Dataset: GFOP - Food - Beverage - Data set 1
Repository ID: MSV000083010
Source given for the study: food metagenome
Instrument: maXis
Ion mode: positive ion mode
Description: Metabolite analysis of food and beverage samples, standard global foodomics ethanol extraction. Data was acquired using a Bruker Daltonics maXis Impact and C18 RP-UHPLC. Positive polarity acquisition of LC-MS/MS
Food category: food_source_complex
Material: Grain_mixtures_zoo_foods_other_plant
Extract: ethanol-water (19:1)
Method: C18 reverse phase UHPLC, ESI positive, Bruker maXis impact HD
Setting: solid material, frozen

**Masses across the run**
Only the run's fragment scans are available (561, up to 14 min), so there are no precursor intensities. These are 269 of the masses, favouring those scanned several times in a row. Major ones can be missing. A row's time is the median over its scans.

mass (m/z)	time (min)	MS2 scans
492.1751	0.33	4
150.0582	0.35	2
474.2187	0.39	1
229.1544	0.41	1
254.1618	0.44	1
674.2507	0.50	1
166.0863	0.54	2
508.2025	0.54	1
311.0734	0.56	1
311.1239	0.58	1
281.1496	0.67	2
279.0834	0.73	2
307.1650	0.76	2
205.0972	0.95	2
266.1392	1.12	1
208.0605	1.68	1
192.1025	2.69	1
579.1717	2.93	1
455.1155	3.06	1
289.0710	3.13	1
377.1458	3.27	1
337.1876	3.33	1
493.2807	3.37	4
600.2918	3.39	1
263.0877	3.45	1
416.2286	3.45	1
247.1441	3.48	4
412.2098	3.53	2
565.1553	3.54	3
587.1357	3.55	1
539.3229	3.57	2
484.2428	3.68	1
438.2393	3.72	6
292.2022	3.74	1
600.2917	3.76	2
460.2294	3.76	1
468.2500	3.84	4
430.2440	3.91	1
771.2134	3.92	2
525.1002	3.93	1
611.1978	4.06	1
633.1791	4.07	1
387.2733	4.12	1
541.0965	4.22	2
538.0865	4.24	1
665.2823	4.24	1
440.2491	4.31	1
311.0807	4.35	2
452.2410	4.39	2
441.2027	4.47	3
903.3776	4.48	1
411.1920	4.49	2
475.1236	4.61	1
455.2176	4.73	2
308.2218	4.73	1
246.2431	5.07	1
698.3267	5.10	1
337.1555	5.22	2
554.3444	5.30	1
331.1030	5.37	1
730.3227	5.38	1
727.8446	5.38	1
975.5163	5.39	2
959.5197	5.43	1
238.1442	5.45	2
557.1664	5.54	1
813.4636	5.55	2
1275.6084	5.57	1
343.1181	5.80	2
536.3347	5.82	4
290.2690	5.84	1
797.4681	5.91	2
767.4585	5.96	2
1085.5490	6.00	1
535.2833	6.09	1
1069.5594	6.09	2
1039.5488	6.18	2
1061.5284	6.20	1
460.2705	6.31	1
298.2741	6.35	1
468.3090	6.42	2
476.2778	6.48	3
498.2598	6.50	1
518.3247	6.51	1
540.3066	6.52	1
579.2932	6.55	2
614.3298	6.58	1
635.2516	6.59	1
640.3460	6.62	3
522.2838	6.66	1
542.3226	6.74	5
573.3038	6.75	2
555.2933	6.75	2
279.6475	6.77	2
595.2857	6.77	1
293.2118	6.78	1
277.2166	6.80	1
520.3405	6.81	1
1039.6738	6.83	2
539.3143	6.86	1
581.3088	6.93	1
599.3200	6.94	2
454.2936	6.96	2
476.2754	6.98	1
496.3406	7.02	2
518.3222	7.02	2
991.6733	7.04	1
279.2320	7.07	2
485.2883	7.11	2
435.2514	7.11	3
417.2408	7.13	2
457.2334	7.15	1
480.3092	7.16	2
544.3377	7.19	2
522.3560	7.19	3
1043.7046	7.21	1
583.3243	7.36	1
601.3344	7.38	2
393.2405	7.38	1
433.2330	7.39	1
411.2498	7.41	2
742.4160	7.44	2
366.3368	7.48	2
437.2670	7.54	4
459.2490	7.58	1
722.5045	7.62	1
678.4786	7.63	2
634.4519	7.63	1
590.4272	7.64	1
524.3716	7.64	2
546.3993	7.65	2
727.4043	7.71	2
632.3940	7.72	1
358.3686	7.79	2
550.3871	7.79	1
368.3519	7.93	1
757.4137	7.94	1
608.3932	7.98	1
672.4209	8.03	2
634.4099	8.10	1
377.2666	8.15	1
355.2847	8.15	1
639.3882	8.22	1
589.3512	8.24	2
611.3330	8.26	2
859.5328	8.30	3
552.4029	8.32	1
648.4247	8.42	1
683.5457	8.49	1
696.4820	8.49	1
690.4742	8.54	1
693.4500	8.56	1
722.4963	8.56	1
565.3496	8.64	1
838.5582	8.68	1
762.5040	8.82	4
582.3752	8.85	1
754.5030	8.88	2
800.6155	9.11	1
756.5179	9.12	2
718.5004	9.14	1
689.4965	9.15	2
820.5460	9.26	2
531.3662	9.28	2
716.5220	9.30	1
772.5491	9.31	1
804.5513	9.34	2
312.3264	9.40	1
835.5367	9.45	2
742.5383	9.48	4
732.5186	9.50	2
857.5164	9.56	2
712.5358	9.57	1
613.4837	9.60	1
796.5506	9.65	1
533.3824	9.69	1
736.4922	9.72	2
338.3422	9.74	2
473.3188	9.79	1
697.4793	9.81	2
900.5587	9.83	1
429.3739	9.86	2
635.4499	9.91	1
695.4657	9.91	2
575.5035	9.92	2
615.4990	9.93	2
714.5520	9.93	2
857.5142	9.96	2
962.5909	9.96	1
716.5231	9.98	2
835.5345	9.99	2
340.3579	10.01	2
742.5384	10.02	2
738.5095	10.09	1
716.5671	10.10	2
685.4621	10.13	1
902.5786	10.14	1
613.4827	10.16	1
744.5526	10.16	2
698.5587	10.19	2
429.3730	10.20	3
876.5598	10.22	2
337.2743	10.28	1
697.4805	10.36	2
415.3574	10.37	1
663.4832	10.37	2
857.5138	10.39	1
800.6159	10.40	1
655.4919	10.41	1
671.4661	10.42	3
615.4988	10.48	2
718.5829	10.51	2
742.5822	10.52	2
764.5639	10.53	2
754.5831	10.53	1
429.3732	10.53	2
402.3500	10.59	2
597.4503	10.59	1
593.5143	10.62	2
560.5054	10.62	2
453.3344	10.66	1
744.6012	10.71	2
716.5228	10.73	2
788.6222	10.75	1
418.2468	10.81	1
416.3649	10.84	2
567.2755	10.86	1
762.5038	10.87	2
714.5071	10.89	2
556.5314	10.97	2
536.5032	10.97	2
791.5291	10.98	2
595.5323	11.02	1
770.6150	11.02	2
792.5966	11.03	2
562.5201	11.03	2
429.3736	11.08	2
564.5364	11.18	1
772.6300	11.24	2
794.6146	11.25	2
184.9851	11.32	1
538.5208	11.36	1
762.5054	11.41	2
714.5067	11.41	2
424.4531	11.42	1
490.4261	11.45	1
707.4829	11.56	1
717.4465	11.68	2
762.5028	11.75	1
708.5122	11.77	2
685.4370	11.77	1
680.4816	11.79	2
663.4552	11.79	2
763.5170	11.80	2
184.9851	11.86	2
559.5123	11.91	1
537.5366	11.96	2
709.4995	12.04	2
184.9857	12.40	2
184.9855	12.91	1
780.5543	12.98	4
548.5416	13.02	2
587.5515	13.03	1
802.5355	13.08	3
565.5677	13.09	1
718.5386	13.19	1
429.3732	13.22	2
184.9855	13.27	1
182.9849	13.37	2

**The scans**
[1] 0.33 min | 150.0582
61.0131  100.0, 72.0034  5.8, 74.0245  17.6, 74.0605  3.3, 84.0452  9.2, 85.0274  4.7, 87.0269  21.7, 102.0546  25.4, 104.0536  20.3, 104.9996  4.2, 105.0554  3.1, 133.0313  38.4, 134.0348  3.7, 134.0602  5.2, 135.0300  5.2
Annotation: Methionine, CSCCC(N)C(=O)O; C5H11NO2S, [M+H]+. No standard was run.
Possible structures for C5H11NO2S [M+H]+ (probability): Methionine, CSCCC(N)C(=O)O, p=0.96 | none of these, p=0.04
Annotated peaks: m/z 74.0245 C2H4NO2+ (C3H8S lost) | m/z 84.0452 C4H6NO+ | m/z 87.0269 C4H7S+ (CH5NO2 lost) | m/z 102.0546 C4H8NO2+ (CH4S lost) | m/z 104.0536 C4H10NS+ (CH2O2 lost) | m/z 104.9996 C3H5O2S+ (C2H7N lost) | m/z 133.0313 C5H9O2S+ (NH3 lost)

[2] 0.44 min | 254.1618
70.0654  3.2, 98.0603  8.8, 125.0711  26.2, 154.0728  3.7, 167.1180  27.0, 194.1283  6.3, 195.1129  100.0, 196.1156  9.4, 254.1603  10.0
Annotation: [M+H]+ of C11H19N5O2; a weak lead is Verpacamide A, NC(N)=NCCCC1NC(=O)C2CCCN2C1=O or something close to it.
Annotated peaks: m/z 98.0603 C5H8NO+ | m/z 125.0711 C6H9N2O+ | m/z 167.1180 C9H15N2O+ (C2H5N3O lost) | m/z 194.1283 C10H16N3O+ (CH4N2O lost) | m/z 195.1129 C10H15N2O2+ (CH5N3 lost) | m/z 254.1603 C11H20N5O2+ (precursor)

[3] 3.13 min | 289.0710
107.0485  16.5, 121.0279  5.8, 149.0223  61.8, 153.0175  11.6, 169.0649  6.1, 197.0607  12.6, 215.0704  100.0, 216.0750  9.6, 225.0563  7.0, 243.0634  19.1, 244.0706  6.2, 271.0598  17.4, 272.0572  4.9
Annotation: [M+H]+ of C15H12O6: Dihydrokaempferol, O=C1c2c(O)cc(O)cc2OC(c2ccc(O)cc2)C1O, or an isomer much like it.
Possible structures for C15H12O6 [M+H]+ (probability): Dihydrokaempferol, O=C1c2c(O)cc(O)cc2OC(c2ccc(O)cc2)C1O, p=0.36 | none of these, p=0.64
Annotated peaks: m/z 107.0485 C7H7O+ | m/z 121.0279 C7H5O2+ | m/z 153.0175 C7H5O4+ | m/z 169.0649 C12H9O+ | m/z 215.0704 C13H11O3+ (C2H2O3 lost) | m/z 271.0598 C15H11O5+ (H2O lost)

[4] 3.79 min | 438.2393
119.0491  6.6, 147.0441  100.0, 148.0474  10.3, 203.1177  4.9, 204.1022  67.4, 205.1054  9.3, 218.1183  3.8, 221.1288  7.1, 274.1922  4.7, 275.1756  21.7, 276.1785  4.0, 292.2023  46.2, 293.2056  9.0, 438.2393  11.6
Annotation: Dicoumaroyl Spermidine, C25H31N3O4, [M+H]+, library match (level 2). SMILES C(=O)(C=Cc1ccc(O)cc1)NCCCNCCCCNC(=O)C=Cc1ccc(O)cc1.
Annotated peaks: m/z 119.0491 C8H7O+ (*C=Cc1ccc(O)cc1) | m/z 147.0441 C9H7O2+ coumaroyl acylium | m/z 203.1177 C12H15N2O+ | m/z 204.1022 C12H14NO2+ (*CCCNC(=O)C=Cc1ccc(O)cc1) | m/z 221.1288 C12H17N2O2+ (*NCCCNC(=O)C=Cc1ccc(O)cc1) | m/z 274.1922 C16H24N3O+ | m/z 275.1756 C16H23N2O2+ | m/z 292.2023 C16H26N3O2+ | m/z 438.2393 C25H32N3O4+ (precursor)

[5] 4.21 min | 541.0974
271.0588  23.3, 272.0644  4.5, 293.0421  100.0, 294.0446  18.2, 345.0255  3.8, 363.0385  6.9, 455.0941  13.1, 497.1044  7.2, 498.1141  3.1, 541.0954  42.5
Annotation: Likely Malonylgenistin, O=C(O)CC(=O)OCC1OC(Oc2cc(O)c3c(=O)c(-c4ccc(O)cc4)coc3c2)C(O)C(O)C1O or a close isomer (C24H22O13, [M+Na]+).
Possible structures for C24H22O13 [M+Na]+ (probability): Malonylgenistin, O=C(O)CC(=O)OCC1OC(Oc2cc(O)c3c(=O)c(-c4ccc(O)cc4)coc3c2)C(O)C(O)C1O, p=0.23 | O=C(O)CC(=O)OCC1OC(Oc2cc(O)c3c(=O)cc(-c4ccc(O)cc4)oc3c2)C(O)C(O)C1O, p=0.16 | none of these, p=0.61
Annotated peaks: m/z 293.0421 C15H10NaO5+ | m/z 455.0941 C21H20NaO10+ (C3H2O3 lost) | m/z 497.1044 C23H22NaO11+ (CO2 lost) | m/z 541.0954 C24H22NaO13+ (precursor)

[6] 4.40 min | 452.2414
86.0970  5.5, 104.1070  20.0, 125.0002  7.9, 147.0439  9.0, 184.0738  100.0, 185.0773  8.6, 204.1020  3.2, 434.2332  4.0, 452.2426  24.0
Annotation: Tentatively the lipid LPC 12:2;O (C20H38NO8P, [M+H]+).
Annotated peaks: m/z 86.0970 C5H12N+ | m/z 104.1070 C5H14NO+ | m/z 125.0002 C2H6O4P+ | m/z 147.0439 C9H7O2+ | m/z 184.0738 C5H15NO4P+ | m/z 452.2426 C20H39NO8P+ (precursor)

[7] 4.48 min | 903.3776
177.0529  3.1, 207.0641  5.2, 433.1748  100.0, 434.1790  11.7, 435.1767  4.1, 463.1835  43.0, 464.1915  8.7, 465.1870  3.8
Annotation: [2M+Na]+ of C24H28N2O6, probably Diferuloyl putrescine, COc1cc(C=CC(=O)NCCCCNC(=O)C=Cc2ccc(O)c(OC)c2)ccc1O. Likely class: Cinnamic acids and derivatives. Another ion of the same compound would help confirm this.
Annotated peaks: m/z 207.0641 C10H8N4Na+ | m/z 464.1915 C23H30NO9+

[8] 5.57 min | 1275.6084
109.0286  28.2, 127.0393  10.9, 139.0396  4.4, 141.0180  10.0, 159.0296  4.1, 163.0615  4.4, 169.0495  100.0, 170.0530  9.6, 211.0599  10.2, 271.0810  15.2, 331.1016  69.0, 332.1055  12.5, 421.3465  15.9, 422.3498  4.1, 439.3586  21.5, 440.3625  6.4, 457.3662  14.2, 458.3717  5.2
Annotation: Likely Soyasaponin Af, CC(=O)OCC1OC(OC2C(O)COC(OC3C(O)C(C)(C)CC4C5=CCC6C7(C)CCC(OC8OC(C(=O)O)C(O)C(O)C8OC8OC(CO)C(O)C(O)C8O)C(C)(CO)C7CCC6(C)C5(C)CCC43C)C2O)C(OC(C)=O)C(OC(C)=O)C1OC(C)=O or a close isomer (C61H94O28, [M+H]+). Likely class: Organooxygen compounds.
Annotated peaks: m/z 109.0286 C6H5O2+ | m/z 127.0393 C6H7O3+ | m/z 139.0396 C7H7O3+ | m/z 141.0180 C6H5O4+ | m/z 159.0296 C6H7O5+ | m/z 169.0495 C8H9O4+ | m/z 211.0599 C10H11O5+ | m/z 271.0810 C12H15O7+ | m/z 331.1016 C14H19O9+ | m/z 421.3465 C30H45O+ | m/z 439.3586 C30H47O2+ | m/z 457.3662 C30H49O3+

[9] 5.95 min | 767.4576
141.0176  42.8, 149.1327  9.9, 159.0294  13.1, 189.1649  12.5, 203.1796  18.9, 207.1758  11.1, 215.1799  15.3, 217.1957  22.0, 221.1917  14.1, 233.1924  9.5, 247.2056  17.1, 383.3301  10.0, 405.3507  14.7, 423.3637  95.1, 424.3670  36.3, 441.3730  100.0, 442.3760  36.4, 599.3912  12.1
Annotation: Likely Soyasaponin IV, CC1(C)CC(O)C2(C)CCC3(C)C(=CCC4C5(C)CCC(OC6OC(C(=O)O)C(O)C(O)C6OC6OCC(O)C(O)C6O)C(C)(CO)C5CCC43C)C2C1 or a close isomer (C41H66O13, [M+H]+).
Possible structures for C41H66O13 [M+H]+ (probability): Soyasaponin IV, CC1(C)CC(O)C2(C)CCC3(C)C(=CCC4C5(C)CCC(OC6OC(C(=O)O)C(O)C(O)C6OC6OCC(O)C(O)C6O)C(C)(CO)C5CCC43C)C2C1, p=0.31 | CC1(C)CC(O)C2(C)CCC3(C)C(=CCC4C5(C)CCC(OC6OC(C(=O)O)C(O)C(O)C6OC6OC(CO)C(O)C6O)C(C)(CO)C5CCC43C)C2C1, p=0.05 | none of these, p=0.64
Annotated peaks: m/z 141.0176 C6H5O4+ | m/z 149.1327 C11H17+ | m/z 159.0294 C6H7O5+ | m/z 203.1796 C15H23+ | m/z 215.1799 C16H23+ | m/z 217.1957 C16H25+ | m/z 247.2056 C17H27O+ | m/z 383.3301 C27H43O+ | m/z 405.3507 C30H45+ | m/z 423.3637 C30H47O+ | m/z 441.3730 C30H49O2+

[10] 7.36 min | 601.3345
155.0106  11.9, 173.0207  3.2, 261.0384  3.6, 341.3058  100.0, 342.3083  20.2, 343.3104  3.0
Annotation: Probably LPI 18:0, C27H53O12P, as [M+H]+.
Annotated peaks: m/z 155.0106 C3H8O5P+ | m/z 341.3058 C21H41O3+

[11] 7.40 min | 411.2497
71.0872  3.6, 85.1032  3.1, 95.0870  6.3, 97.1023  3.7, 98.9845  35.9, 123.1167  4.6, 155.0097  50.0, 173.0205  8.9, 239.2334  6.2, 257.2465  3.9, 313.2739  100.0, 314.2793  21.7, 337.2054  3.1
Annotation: Probably LPA 16:0, C19H39O7P, as [M+H]+.
Annotated peaks: m/z 98.9845 H4O4P+ | m/z 123.1167 C9H15+ | m/z 155.0097 C3H8O5P+ | m/z 173.0205 C3H10O6P+ | m/z 313.2739 C19H37O3+ (H3PO4 lost)

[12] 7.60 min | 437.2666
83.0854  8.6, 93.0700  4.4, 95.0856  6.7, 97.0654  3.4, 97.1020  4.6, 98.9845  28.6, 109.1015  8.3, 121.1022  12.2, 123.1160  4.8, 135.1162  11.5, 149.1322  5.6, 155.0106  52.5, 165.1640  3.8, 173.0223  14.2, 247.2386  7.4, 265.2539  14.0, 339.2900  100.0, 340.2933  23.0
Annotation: LPA 18:1, C21H41O7P, [M+H]+ (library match).
Annotated peaks: m/z 83.0854 C6H11+ | m/z 93.0700 C7H9+ | m/z 95.0856 C7H11+ | m/z 97.0654 C6H9O+ | m/z 97.1020 C7H13+ | m/z 98.9845 H4O4P+ | m/z 109.1015 C8H13+ | m/z 123.1160 C9H15+ | m/z 135.1162 C10H15+ | m/z 149.1322 C11H17+ | m/z 155.0106 C3H8O5P+ | m/z 339.2900 C21H39O3+ (H3PO4 lost)

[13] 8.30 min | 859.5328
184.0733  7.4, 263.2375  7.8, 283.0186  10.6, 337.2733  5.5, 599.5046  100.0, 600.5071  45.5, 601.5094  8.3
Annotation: Tentatively the lipid PI 36:4 (C45H79O13P, [M+H]+).
Annotated peaks: m/z 263.2375 C18H31O+ | m/z 337.2733 C21H37O3+ | m/z 599.5046 C39H67O4+

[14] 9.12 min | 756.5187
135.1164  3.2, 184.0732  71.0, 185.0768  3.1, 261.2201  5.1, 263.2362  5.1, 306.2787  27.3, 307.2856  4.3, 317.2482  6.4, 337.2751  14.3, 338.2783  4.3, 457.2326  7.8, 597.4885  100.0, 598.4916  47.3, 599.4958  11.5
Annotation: Tentatively the lipid PE 36:4;O (C41H74NO9P, [M+H]+).
Annotated peaks: m/z 184.0732 C5H15NO4P+ | m/z 263.2362 C18H31O+ | m/z 306.2787 C20H36NO+ | m/z 317.2482 C21H33O2+ | m/z 597.4885 C39H65O4+

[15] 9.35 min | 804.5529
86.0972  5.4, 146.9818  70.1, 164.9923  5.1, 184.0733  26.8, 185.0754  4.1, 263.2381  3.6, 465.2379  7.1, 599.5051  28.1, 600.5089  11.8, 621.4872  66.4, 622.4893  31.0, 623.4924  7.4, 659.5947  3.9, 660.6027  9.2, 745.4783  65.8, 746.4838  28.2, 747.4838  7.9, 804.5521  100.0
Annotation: Tentatively the lipid PC 36:4 (C44H80NO8P, [M+Na]+).
Annotated peaks: m/z 86.0972 C5H12N+ | m/z 146.9818 C2H5NaO4P+ | m/z 164.9923 C2H7NaO5P+ | m/z 465.2379 C23H39NaO6P+ | m/z 599.5051 C39H67O4+ | m/z 659.5947 C41H80NaO4+ | m/z 660.6027 C43H80O4+• | m/z 745.4783 C41H71NaO8P+ (C3H9N lost) | m/z 804.5521 C44H80NNaO8P+ (precursor)

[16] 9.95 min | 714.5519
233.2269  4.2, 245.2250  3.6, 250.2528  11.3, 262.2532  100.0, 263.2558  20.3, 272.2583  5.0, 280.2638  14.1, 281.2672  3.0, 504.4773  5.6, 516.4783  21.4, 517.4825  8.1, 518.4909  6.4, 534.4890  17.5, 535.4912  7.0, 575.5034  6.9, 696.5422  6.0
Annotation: Tentatively the lipid HexCer 34:2;O3 (C40H75NO9, [M+H]+).
Annotated peaks: m/z 233.2269 C17H29+ | m/z 250.2528 C17H32N+ | m/z 262.2532 C18H32N+ | m/z 272.2583 C16H34NO2+ | m/z 280.2638 C18H34NO+ | m/z 504.4773 C33H62NO2+ | m/z 516.4783 C34H62NO2+ | m/z 534.4890 C34H64NO3+ | m/z 575.5034 C37H67O4+ | m/z 696.5422 C40H74NO8+ (H2O lost)

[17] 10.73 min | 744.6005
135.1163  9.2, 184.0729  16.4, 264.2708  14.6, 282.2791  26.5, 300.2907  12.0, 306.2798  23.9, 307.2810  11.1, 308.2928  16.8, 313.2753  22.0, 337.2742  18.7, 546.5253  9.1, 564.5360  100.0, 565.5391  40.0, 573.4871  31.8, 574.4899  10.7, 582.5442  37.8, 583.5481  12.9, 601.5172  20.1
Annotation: Probably HexCer 36:1;O3, C42H81NO9, as [M+H]+.
Annotated peaks: m/z 135.1163 C10H15+ | m/z 282.2791 C18H36NO+ | m/z 300.2907 C18H38NO2+ | m/z 306.2798 C20H36NO+ | m/z 313.2753 C22H35N+• | m/z 337.2742 C21H37O3+ | m/z 546.5253 C36H68NO2+ | m/z 564.5360 C36H70NO3+ | m/z 582.5442 C36H72NO4+ | m/z 601.5172 C39H69O4+

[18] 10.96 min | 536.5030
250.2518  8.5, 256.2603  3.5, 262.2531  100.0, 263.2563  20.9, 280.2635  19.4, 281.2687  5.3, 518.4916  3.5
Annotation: Tentatively the lipid Cer 34:2;O2 (C34H65NO3, [M+H]+).
Annotated peaks: m/z 262.2531 C18H32N+ | m/z 280.2635 C18H34NO+

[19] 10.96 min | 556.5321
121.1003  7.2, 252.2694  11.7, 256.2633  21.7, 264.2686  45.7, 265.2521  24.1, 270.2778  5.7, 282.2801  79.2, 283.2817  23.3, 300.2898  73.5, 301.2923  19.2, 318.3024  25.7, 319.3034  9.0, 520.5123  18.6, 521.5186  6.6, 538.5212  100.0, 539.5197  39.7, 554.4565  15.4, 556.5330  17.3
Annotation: Probably Cer 34:0;O3, C34H69NO4, as [M+H]+.
Annotated peaks: m/z 121.1003 C9H13+ | m/z 252.2694 C17H34N+ | m/z 256.2633 C16H34NO+ | m/z 264.2686 C18H34N+ | m/z 265.2521 C18H33O+ | m/z 282.2801 C18H36NO+ | m/z 300.2898 C18H38NO2+ | m/z 538.5212 C34H68NO3+ (H2O lost) | m/z 556.5330 C34H70NO4+ (precursor)

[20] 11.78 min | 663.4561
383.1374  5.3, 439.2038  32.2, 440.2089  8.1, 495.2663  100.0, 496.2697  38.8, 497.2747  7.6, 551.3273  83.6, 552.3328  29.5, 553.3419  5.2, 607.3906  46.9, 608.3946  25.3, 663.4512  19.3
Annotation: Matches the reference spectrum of Tris(2,4-di-tert-butylphenyl)phosphate. Formula C42H63O4P, ion [M+H]+, structure CC(C)(C)c1ccc(OP(=O)(Oc2ccc(C(C)(C)C)cc2C(C)(C)C)Oc2ccc(C(C)(C)C)cc2C(C)(C)C)c(C(C)(C)C)c1.
Annotated peaks: m/z 439.2038 C26H32O4P+ | m/z 495.2663 C30H40O4P+ | m/z 551.3273 C34H48O4P+ | m/z 607.3906 C38H56O4P+ (C4H8 lost) | m/z 663.4512 C42H64O4P+ (precursor)

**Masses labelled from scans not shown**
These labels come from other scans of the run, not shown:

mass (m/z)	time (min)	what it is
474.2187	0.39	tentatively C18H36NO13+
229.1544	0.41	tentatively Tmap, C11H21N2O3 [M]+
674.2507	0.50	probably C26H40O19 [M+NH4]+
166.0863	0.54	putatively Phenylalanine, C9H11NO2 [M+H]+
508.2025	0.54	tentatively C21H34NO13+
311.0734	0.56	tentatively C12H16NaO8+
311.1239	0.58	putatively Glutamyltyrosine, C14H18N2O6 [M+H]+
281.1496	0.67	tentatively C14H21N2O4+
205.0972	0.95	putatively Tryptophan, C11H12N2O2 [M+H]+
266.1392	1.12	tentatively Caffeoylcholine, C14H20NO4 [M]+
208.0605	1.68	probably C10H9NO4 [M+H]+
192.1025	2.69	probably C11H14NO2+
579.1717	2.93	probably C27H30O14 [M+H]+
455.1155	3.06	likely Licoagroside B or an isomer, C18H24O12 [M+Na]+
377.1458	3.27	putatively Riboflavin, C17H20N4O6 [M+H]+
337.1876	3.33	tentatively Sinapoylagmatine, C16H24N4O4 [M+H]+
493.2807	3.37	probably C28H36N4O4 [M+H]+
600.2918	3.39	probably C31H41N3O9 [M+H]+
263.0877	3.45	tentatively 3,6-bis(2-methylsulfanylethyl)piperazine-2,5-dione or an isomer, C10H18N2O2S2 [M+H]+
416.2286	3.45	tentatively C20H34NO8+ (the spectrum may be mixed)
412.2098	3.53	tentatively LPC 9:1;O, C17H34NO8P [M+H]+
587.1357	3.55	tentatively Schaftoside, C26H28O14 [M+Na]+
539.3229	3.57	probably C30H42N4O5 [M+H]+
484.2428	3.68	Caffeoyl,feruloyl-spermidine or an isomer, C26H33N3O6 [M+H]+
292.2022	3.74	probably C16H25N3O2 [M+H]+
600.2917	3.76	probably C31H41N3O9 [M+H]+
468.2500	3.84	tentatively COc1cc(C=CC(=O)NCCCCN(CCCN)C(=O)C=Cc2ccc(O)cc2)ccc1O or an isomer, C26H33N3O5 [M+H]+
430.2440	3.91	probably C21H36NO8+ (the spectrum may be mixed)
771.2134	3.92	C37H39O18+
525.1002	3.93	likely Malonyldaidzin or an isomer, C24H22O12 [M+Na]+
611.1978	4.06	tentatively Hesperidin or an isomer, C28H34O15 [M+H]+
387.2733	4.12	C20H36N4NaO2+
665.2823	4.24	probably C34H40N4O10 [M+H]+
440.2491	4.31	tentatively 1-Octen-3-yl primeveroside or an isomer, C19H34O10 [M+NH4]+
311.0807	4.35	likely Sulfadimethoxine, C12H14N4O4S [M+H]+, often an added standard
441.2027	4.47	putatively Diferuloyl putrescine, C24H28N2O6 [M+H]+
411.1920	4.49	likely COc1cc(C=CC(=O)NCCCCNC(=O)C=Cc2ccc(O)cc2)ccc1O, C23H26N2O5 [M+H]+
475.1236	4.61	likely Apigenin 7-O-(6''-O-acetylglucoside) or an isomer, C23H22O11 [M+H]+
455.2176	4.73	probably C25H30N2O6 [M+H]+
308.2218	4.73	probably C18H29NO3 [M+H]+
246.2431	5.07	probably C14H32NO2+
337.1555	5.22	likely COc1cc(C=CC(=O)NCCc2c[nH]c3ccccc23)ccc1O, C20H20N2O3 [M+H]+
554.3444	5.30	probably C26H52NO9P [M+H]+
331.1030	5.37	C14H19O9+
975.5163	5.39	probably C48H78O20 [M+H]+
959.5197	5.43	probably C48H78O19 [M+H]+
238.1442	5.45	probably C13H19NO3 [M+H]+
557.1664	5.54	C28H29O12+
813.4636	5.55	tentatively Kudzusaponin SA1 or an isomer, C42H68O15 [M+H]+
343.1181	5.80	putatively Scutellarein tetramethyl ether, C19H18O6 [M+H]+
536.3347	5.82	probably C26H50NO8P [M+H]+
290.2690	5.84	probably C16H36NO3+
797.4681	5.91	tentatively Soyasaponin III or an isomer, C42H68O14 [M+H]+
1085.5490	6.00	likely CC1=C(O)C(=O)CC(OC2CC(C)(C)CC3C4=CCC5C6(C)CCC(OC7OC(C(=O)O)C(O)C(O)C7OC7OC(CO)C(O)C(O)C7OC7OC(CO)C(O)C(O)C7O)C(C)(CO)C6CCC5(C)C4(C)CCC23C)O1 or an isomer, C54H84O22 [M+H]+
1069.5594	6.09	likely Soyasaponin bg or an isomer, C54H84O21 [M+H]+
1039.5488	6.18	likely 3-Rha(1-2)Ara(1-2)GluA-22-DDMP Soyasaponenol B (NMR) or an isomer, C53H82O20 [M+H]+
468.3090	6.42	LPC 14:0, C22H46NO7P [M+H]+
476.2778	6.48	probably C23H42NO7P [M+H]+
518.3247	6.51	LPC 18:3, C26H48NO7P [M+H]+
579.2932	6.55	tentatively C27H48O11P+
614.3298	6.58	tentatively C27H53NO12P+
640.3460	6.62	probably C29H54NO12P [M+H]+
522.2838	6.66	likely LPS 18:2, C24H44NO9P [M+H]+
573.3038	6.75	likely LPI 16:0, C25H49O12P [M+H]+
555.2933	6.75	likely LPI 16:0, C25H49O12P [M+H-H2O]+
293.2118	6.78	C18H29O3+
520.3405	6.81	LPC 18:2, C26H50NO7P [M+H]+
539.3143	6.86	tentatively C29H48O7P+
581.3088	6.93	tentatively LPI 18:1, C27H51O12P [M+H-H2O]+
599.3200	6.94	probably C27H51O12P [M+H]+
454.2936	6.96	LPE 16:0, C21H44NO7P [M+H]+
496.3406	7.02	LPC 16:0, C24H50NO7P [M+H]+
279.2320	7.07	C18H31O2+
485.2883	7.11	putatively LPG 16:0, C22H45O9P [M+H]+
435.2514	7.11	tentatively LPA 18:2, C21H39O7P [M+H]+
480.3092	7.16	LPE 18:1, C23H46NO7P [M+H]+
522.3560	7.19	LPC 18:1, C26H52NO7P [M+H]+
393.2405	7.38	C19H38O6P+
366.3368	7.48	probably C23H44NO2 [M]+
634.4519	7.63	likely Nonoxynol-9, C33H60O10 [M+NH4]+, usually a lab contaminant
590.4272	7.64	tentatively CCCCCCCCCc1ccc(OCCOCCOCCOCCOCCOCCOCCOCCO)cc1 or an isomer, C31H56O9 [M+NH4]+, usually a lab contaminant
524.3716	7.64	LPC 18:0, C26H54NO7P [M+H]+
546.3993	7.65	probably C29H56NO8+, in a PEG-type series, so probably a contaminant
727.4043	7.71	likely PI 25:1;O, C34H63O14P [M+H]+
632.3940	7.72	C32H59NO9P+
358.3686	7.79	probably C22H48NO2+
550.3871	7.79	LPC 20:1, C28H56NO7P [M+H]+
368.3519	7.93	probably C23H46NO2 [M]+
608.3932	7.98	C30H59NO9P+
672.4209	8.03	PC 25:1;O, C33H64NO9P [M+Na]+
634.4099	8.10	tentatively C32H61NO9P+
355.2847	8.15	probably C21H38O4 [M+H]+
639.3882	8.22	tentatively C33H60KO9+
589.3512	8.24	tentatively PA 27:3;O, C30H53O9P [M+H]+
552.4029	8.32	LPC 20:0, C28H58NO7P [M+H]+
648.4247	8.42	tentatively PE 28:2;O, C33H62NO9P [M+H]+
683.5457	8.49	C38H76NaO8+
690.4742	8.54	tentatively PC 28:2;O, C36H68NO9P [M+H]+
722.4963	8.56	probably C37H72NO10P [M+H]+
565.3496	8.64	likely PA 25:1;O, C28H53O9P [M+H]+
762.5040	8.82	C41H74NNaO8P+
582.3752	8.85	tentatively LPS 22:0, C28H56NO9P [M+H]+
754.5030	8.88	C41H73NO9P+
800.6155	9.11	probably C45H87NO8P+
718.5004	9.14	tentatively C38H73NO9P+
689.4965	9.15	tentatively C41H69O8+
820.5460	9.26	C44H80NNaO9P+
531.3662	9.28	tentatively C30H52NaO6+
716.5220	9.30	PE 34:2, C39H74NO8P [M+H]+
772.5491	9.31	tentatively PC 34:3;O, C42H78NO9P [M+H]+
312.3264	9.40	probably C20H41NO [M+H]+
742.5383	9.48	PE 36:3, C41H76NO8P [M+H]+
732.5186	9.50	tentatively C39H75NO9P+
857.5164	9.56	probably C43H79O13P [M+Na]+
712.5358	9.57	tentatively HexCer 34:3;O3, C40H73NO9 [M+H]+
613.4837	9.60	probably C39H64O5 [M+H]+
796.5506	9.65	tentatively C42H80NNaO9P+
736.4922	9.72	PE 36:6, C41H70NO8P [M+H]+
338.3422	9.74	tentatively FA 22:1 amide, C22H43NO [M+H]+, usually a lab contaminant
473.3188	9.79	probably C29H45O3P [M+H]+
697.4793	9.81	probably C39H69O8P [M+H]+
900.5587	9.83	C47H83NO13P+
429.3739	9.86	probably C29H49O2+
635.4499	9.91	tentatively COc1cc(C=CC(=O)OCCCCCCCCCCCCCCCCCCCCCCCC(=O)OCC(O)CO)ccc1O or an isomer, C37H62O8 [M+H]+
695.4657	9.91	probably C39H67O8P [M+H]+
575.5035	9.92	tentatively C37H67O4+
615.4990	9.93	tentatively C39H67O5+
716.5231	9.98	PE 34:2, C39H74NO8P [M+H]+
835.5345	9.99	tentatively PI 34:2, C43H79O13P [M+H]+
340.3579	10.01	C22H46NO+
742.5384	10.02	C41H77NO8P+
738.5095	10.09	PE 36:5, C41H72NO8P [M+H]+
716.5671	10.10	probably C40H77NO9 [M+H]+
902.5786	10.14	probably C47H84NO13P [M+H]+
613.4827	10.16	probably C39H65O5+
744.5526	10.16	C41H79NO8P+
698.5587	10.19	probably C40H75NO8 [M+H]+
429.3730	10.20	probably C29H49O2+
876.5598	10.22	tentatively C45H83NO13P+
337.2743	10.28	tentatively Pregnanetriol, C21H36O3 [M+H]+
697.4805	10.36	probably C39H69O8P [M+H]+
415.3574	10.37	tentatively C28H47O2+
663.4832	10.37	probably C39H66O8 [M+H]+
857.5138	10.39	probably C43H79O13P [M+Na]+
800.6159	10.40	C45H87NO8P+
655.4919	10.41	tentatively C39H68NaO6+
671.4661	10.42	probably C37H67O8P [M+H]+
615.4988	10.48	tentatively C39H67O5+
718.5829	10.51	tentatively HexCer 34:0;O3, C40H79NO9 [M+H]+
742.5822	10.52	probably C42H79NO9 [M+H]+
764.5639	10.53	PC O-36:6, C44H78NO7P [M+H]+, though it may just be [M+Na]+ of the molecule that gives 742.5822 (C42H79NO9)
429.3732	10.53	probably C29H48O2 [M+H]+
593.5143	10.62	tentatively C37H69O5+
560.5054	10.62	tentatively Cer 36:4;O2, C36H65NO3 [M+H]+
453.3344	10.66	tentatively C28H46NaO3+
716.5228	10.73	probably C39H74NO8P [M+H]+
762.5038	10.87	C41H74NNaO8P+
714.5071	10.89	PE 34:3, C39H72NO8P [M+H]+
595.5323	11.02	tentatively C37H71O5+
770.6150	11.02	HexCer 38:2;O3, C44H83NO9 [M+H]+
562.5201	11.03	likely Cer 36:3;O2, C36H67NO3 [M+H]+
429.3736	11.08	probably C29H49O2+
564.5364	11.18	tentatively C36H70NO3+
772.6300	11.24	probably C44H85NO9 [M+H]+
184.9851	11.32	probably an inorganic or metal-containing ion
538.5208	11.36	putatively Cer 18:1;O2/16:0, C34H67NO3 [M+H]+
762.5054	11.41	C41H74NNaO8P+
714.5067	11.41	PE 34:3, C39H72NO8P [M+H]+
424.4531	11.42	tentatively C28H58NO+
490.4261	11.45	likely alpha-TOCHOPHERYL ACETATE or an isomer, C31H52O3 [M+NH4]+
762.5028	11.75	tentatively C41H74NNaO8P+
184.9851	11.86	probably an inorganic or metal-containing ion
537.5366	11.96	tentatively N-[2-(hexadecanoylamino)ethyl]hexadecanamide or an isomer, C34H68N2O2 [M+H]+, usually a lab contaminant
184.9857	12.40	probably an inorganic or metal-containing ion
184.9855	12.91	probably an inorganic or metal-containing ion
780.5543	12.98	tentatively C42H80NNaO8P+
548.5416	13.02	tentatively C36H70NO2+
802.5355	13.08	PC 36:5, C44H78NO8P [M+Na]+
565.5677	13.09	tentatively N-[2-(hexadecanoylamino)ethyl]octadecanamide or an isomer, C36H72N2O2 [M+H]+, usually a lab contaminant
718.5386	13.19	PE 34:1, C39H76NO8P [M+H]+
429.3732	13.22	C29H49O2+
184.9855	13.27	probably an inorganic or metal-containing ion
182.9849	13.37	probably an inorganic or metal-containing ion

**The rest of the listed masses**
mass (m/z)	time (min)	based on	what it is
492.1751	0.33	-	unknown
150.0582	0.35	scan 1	Methionine, C5H11NO2S [M+H]+
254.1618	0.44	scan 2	tentatively Verpacamide A or an isomer, C11H19N5O2 [M+H]+
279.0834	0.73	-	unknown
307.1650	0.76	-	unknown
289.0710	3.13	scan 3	Dihydrokaempferol or an isomer, C15H12O6 [M+H]+
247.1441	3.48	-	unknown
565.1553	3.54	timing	probably [M+H]+ of the molecule that gives 587.1357 (tentatively Schaftoside)
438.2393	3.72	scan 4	putatively Dicoumaroyl Spermidine, C25H31N3O4 [M+H]+
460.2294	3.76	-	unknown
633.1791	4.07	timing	probably [M+Na]+ of the molecule that gives 611.1978 (tentatively Hesperidin or an isomer)
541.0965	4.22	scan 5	likely Malonylgenistin or an isomer, C24H22O13 [M+Na]+
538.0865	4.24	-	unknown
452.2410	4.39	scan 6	tentatively LPC 12:2;O, C20H38NO8P [M+H]+
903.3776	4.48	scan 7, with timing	probably [2M+Na]+ of the molecule that gives 441.2027 (putatively Diferuloyl putrescine)
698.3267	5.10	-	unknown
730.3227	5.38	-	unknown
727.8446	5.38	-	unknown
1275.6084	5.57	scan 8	likely Soyasaponin Af or an isomer, C61H94O28 [M+H]+
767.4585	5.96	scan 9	likely Soyasaponin IV or an isomer, C41H66O13 [M+H]+
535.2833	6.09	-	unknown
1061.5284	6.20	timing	probably [M+Na]+ of the molecule that gives 1039.5488 (C53H82O20)
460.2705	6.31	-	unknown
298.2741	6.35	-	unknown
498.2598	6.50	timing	probably [M+Na]+ of the molecule that gives 476.2778 (C23H42NO7P)
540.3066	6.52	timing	probably [M+Na]+ of the molecule that gives 518.3247 (LPC 18:3)
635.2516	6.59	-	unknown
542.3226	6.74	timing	probably [M+Na]+ of the molecule that gives 520.3405 (LPC 18:2)
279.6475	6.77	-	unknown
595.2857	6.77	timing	probably [M+Na]+ of the molecule that gives 573.3038 (likely LPI 16:0)
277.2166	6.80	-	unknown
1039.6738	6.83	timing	probably [2M+H]+ of the molecule that gives 520.3405 (LPC 18:2)
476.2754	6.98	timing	probably [M+Na]+ of the molecule that gives 454.2936 (LPE 16:0)
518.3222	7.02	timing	probably [M+Na]+ of the molecule that gives 496.3406 (LPC 16:0)
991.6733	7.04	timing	probably [2M+H]+ of the molecule that gives 496.3406 (LPC 16:0)
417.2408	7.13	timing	probably [M+H-H2O]+ of the molecule that gives 435.2514 (tentatively LPA 18:2)
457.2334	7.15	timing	probably [M+Na]+ of the molecule that gives 435.2514 (tentatively LPA 18:2)
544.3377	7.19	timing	probably [M+Na]+ of the molecule that gives 522.3560 (LPC 18:1)
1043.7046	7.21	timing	probably [2M+H]+ of the molecule that gives 522.3560 (LPC 18:1)
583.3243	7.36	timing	probably [M+H-H2O]+ of the molecule that gives 601.3344 (likely LPI 18:0)
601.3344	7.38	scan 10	likely LPI 18:0, C27H53O12P [M+H]+
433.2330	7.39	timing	probably [M+Na]+ of the molecule that gives 411.2498 (likely LPA 16:0)
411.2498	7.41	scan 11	likely LPA 16:0, C19H39O7P [M+H]+
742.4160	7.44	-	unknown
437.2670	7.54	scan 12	putatively LPA 18:1, C21H41O7P [M+H]+
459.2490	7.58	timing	probably [M+Na]+ of the molecule that gives 437.2670 (putatively LPA 18:1)
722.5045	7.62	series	probably a PEG-type polymer or detergent, in a series 44.026 Da apart in neutral mass
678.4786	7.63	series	probably a PEG-type polymer or detergent, in a series 44.026 Da apart in neutral mass
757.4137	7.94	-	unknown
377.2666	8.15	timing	probably [M+Na]+ of the molecule that gives 355.2847 (C21H38O4)
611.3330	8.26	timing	probably [M+Na]+ of the molecule that gives 589.3512 (tentatively PA 27:3;O)
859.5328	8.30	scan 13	tentatively PI 36:4, C45H79O13P [M+H]+
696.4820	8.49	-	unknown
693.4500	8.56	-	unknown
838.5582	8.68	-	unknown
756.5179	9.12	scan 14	tentatively PE 36:4;O, C41H74NO9P [M+H]+
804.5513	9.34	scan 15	tentatively PC 36:4, C44H80NO8P [M+Na]+
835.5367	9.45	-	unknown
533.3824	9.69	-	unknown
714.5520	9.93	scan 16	tentatively HexCer 34:2;O3, C40H75NO9 [M+H]+
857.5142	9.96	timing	probably [M+Na]+ of the molecule that gives 835.5345 (tentatively PI 34:2)
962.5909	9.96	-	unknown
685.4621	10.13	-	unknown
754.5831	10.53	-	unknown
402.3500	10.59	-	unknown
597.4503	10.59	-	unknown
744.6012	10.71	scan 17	likely HexCer 36:1;O3, C42H81NO9 [M+H]+
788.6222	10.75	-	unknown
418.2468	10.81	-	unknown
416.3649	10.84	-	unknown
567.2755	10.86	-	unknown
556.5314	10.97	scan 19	likely Cer 34:0;O3, C34H69NO4 [M+H]+
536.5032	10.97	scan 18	tentatively Cer 34:2;O2, C34H65NO3 [M+H]+
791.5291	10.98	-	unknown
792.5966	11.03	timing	probably [M+Na]+ of the molecule that gives 770.6150 (HexCer 38:2;O3)
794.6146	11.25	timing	probably [M+Na]+ of the molecule that gives 772.6300 (C44H85NO9)
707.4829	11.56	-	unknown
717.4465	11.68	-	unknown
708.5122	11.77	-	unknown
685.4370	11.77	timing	probably [M+Na]+ of the molecule that gives 663.4552 (putatively Tris(2,4-di-tert-butylphenyl)phosphate), usually a lab contaminant
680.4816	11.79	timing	probably [M+NH4]+ of the molecule that gives 663.4552 (putatively Tris(2,4-di-tert-butylphenyl)phosphate), usually a lab contaminant
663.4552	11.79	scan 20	putatively Tris(2,4-di-tert-butylphenyl)phosphate, C42H63O4P [M+H]+, usually a lab contaminant
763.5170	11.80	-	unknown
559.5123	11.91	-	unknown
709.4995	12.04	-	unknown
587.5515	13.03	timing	probably [M+Na]+ of the molecule that gives 565.5677 (tentatively N-[2-(hexadecanoylamino)ethyl]octadecanamide or an isomer), usually a lab contaminant

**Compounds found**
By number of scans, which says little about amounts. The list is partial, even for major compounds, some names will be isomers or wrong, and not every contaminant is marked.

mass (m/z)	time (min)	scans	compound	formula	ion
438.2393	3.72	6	putatively Dicoumaroyl Spermidine	C25H31N3O4	[M+H]+
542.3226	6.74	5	LPC 18:2	C26H50NO7P	probably [M+Na]+
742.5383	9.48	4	PE 36:3	C41H76NO8P	[M+H]+
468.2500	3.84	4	tentatively COc1cc(C=CC(=O)NCCCCN(CCCN)C(=O)C=Cc2ccc(O)cc2)ccc1O or an isomer	C26H33N3O5	[M+H]+
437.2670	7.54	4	putatively LPA 18:1	C21H41O7P	[M+H]+
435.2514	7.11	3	tentatively LPA 18:2	C21H39O7P	[M+H]+
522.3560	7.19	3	LPC 18:1	C26H52NO7P	[M+H]+
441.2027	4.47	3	putatively Diferuloyl putrescine	C24H28N2O6	[M+H]+
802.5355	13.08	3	PC 36:5	C44H78NO8P	[M+Na]+
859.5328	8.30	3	tentatively PI 36:4	C45H79O13P	[M+H]+
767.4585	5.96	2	likely Soyasaponin IV or an isomer	C41H66O13	[M+H]+
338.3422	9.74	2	tentatively FA 22:1 amide, usually a lab contaminant	C22H43NO	[M+H]+
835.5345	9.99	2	tentatively PI 34:2	C43H79O13P	[M+H]+
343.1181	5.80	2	putatively Scutellarein tetramethyl ether	C19H18O6	[M+H]+
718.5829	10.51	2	tentatively HexCer 34:0;O3	C40H79NO9	[M+H]+
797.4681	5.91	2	tentatively Soyasaponin III or an isomer	C42H68O14	[M+H]+
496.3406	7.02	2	LPC 16:0	C24H50NO7P	[M+H]+
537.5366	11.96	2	tentatively N-[2-(hexadecanoylamino)ethyl]hexadecanamide or an isomer, usually a lab contaminant	C34H68N2O2	[M+H]+
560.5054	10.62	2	tentatively Cer 36:4;O2	C36H65NO3	[M+H]+
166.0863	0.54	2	putatively Phenylalanine	C9H11NO2	[M+H]+
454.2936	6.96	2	LPE 16:0	C21H44NO7P	[M+H]+
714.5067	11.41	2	PE 34:3	C39H72NO8P	[M+H]+
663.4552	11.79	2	putatively Tris(2,4-di-tert-butylphenyl)phosphate, usually a lab contaminant	C42H63O4P	[M+H]+
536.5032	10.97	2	tentatively Cer 34:2;O2	C34H65NO3	[M+H]+
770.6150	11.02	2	HexCer 38:2;O3	C44H83NO9	[M+H]+
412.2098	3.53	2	tentatively LPC 9:1;O	C17H34NO8P	[M+H]+
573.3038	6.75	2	likely LPI 16:0	C25H49O12P	[M+H]+
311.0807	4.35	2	likely Sulfadimethoxine, often an added standard	C12H14N4O4S	[M+H]+
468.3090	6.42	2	LPC 14:0	C22H46NO7P	[M+H]+
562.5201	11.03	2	likely Cer 36:3;O2	C36H67NO3	[M+H]+
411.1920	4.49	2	likely COc1cc(C=CC(=O)NCCCCNC(=O)C=Cc2ccc(O)cc2)ccc1O	C23H26N2O5	[M+H]+
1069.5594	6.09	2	likely Soyasaponin bg or an isomer	C54H84O21	[M+H]+
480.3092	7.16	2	LPE 18:1	C23H46NO7P	[M+H]+
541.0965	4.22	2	likely Malonylgenistin or an isomer	C24H22O13	[M+Na]+
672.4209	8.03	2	PC 25:1;O	C33H64NO9P	[M+Na]+
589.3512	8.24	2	tentatively PA 27:3;O	C30H53O9P	[M+H]+
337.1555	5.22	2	likely COc1cc(C=CC(=O)NCCc2c[nH]c3ccccc23)ccc1O	C20H20N2O3	[M+H]+
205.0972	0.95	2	putatively Tryptophan	C11H12N2O2	[M+H]+
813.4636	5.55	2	tentatively Kudzusaponin SA1 or an isomer	C42H68O15	[M+H]+
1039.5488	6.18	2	likely 3-Rha(1-2)Ara(1-2)GluA-22-DDMP Soyasaponenol B (NMR) or an isomer	C53H82O20	[M+H]+
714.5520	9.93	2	tentatively HexCer 34:2;O3	C40H75NO9	[M+H]+
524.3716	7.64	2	LPC 18:0	C26H54NO7P	[M+H]+
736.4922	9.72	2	PE 36:6	C41H70NO8P	[M+H]+
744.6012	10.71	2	likely HexCer 36:1;O3	C42H81NO9	[M+H]+
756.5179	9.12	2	tentatively PE 36:4;O	C41H74NO9P	[M+H]+
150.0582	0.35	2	Methionine	C5H11NO2S	[M+H]+
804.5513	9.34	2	tentatively PC 36:4	C44H80NO8P	[M+Na]+
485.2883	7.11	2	putatively LPG 16:0	C22H45O9P	[M+H]+
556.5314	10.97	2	likely Cer 34:0;O3	C34H69NO4	[M+H]+
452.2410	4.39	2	tentatively LPC 12:2;O	C20H38NO8P	[M+H]+
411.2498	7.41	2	likely LPA 16:0	C19H39O7P	[M+H]+
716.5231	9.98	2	PE 34:2	C39H74NO8P	[M+H]+
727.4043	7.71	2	likely PI 25:1;O	C34H63O14P	[M+H]+
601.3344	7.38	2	likely LPI 18:0	C27H53O12P	[M+H]+
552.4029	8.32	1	LPC 20:0	C28H58NO7P	[M+H]+
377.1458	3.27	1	putatively Riboflavin	C17H20N4O6	[M+H]+
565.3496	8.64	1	likely PA 25:1;O	C28H53O9P	[M+H]+
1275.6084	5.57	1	likely Soyasaponin Af or an isomer	C61H94O28	[M+H]+
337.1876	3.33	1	tentatively Sinapoylagmatine	C16H24N4O4	[M+H]+
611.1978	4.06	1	tentatively Hesperidin or an isomer	C28H34O15	[M+H]+
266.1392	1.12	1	tentatively Caffeoylcholine	C14H20NO4	[M]+
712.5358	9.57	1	tentatively HexCer 34:3;O3	C40H73NO9	[M+H]+
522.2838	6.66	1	likely LPS 18:2	C24H44NO9P	[M+H]+
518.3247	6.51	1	LPC 18:3	C26H48NO7P	[M+H]+
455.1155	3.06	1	likely Licoagroside B or an isomer	C18H24O12	[M+Na]+
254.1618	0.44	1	tentatively Verpacamide A or an isomer	C11H19N5O2	[M+H]+
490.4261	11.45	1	likely alpha-TOCHOPHERYL ACETATE or an isomer	C31H52O3	[M+NH4]+
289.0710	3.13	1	Dihydrokaempferol or an isomer	C15H12O6	[M+H]+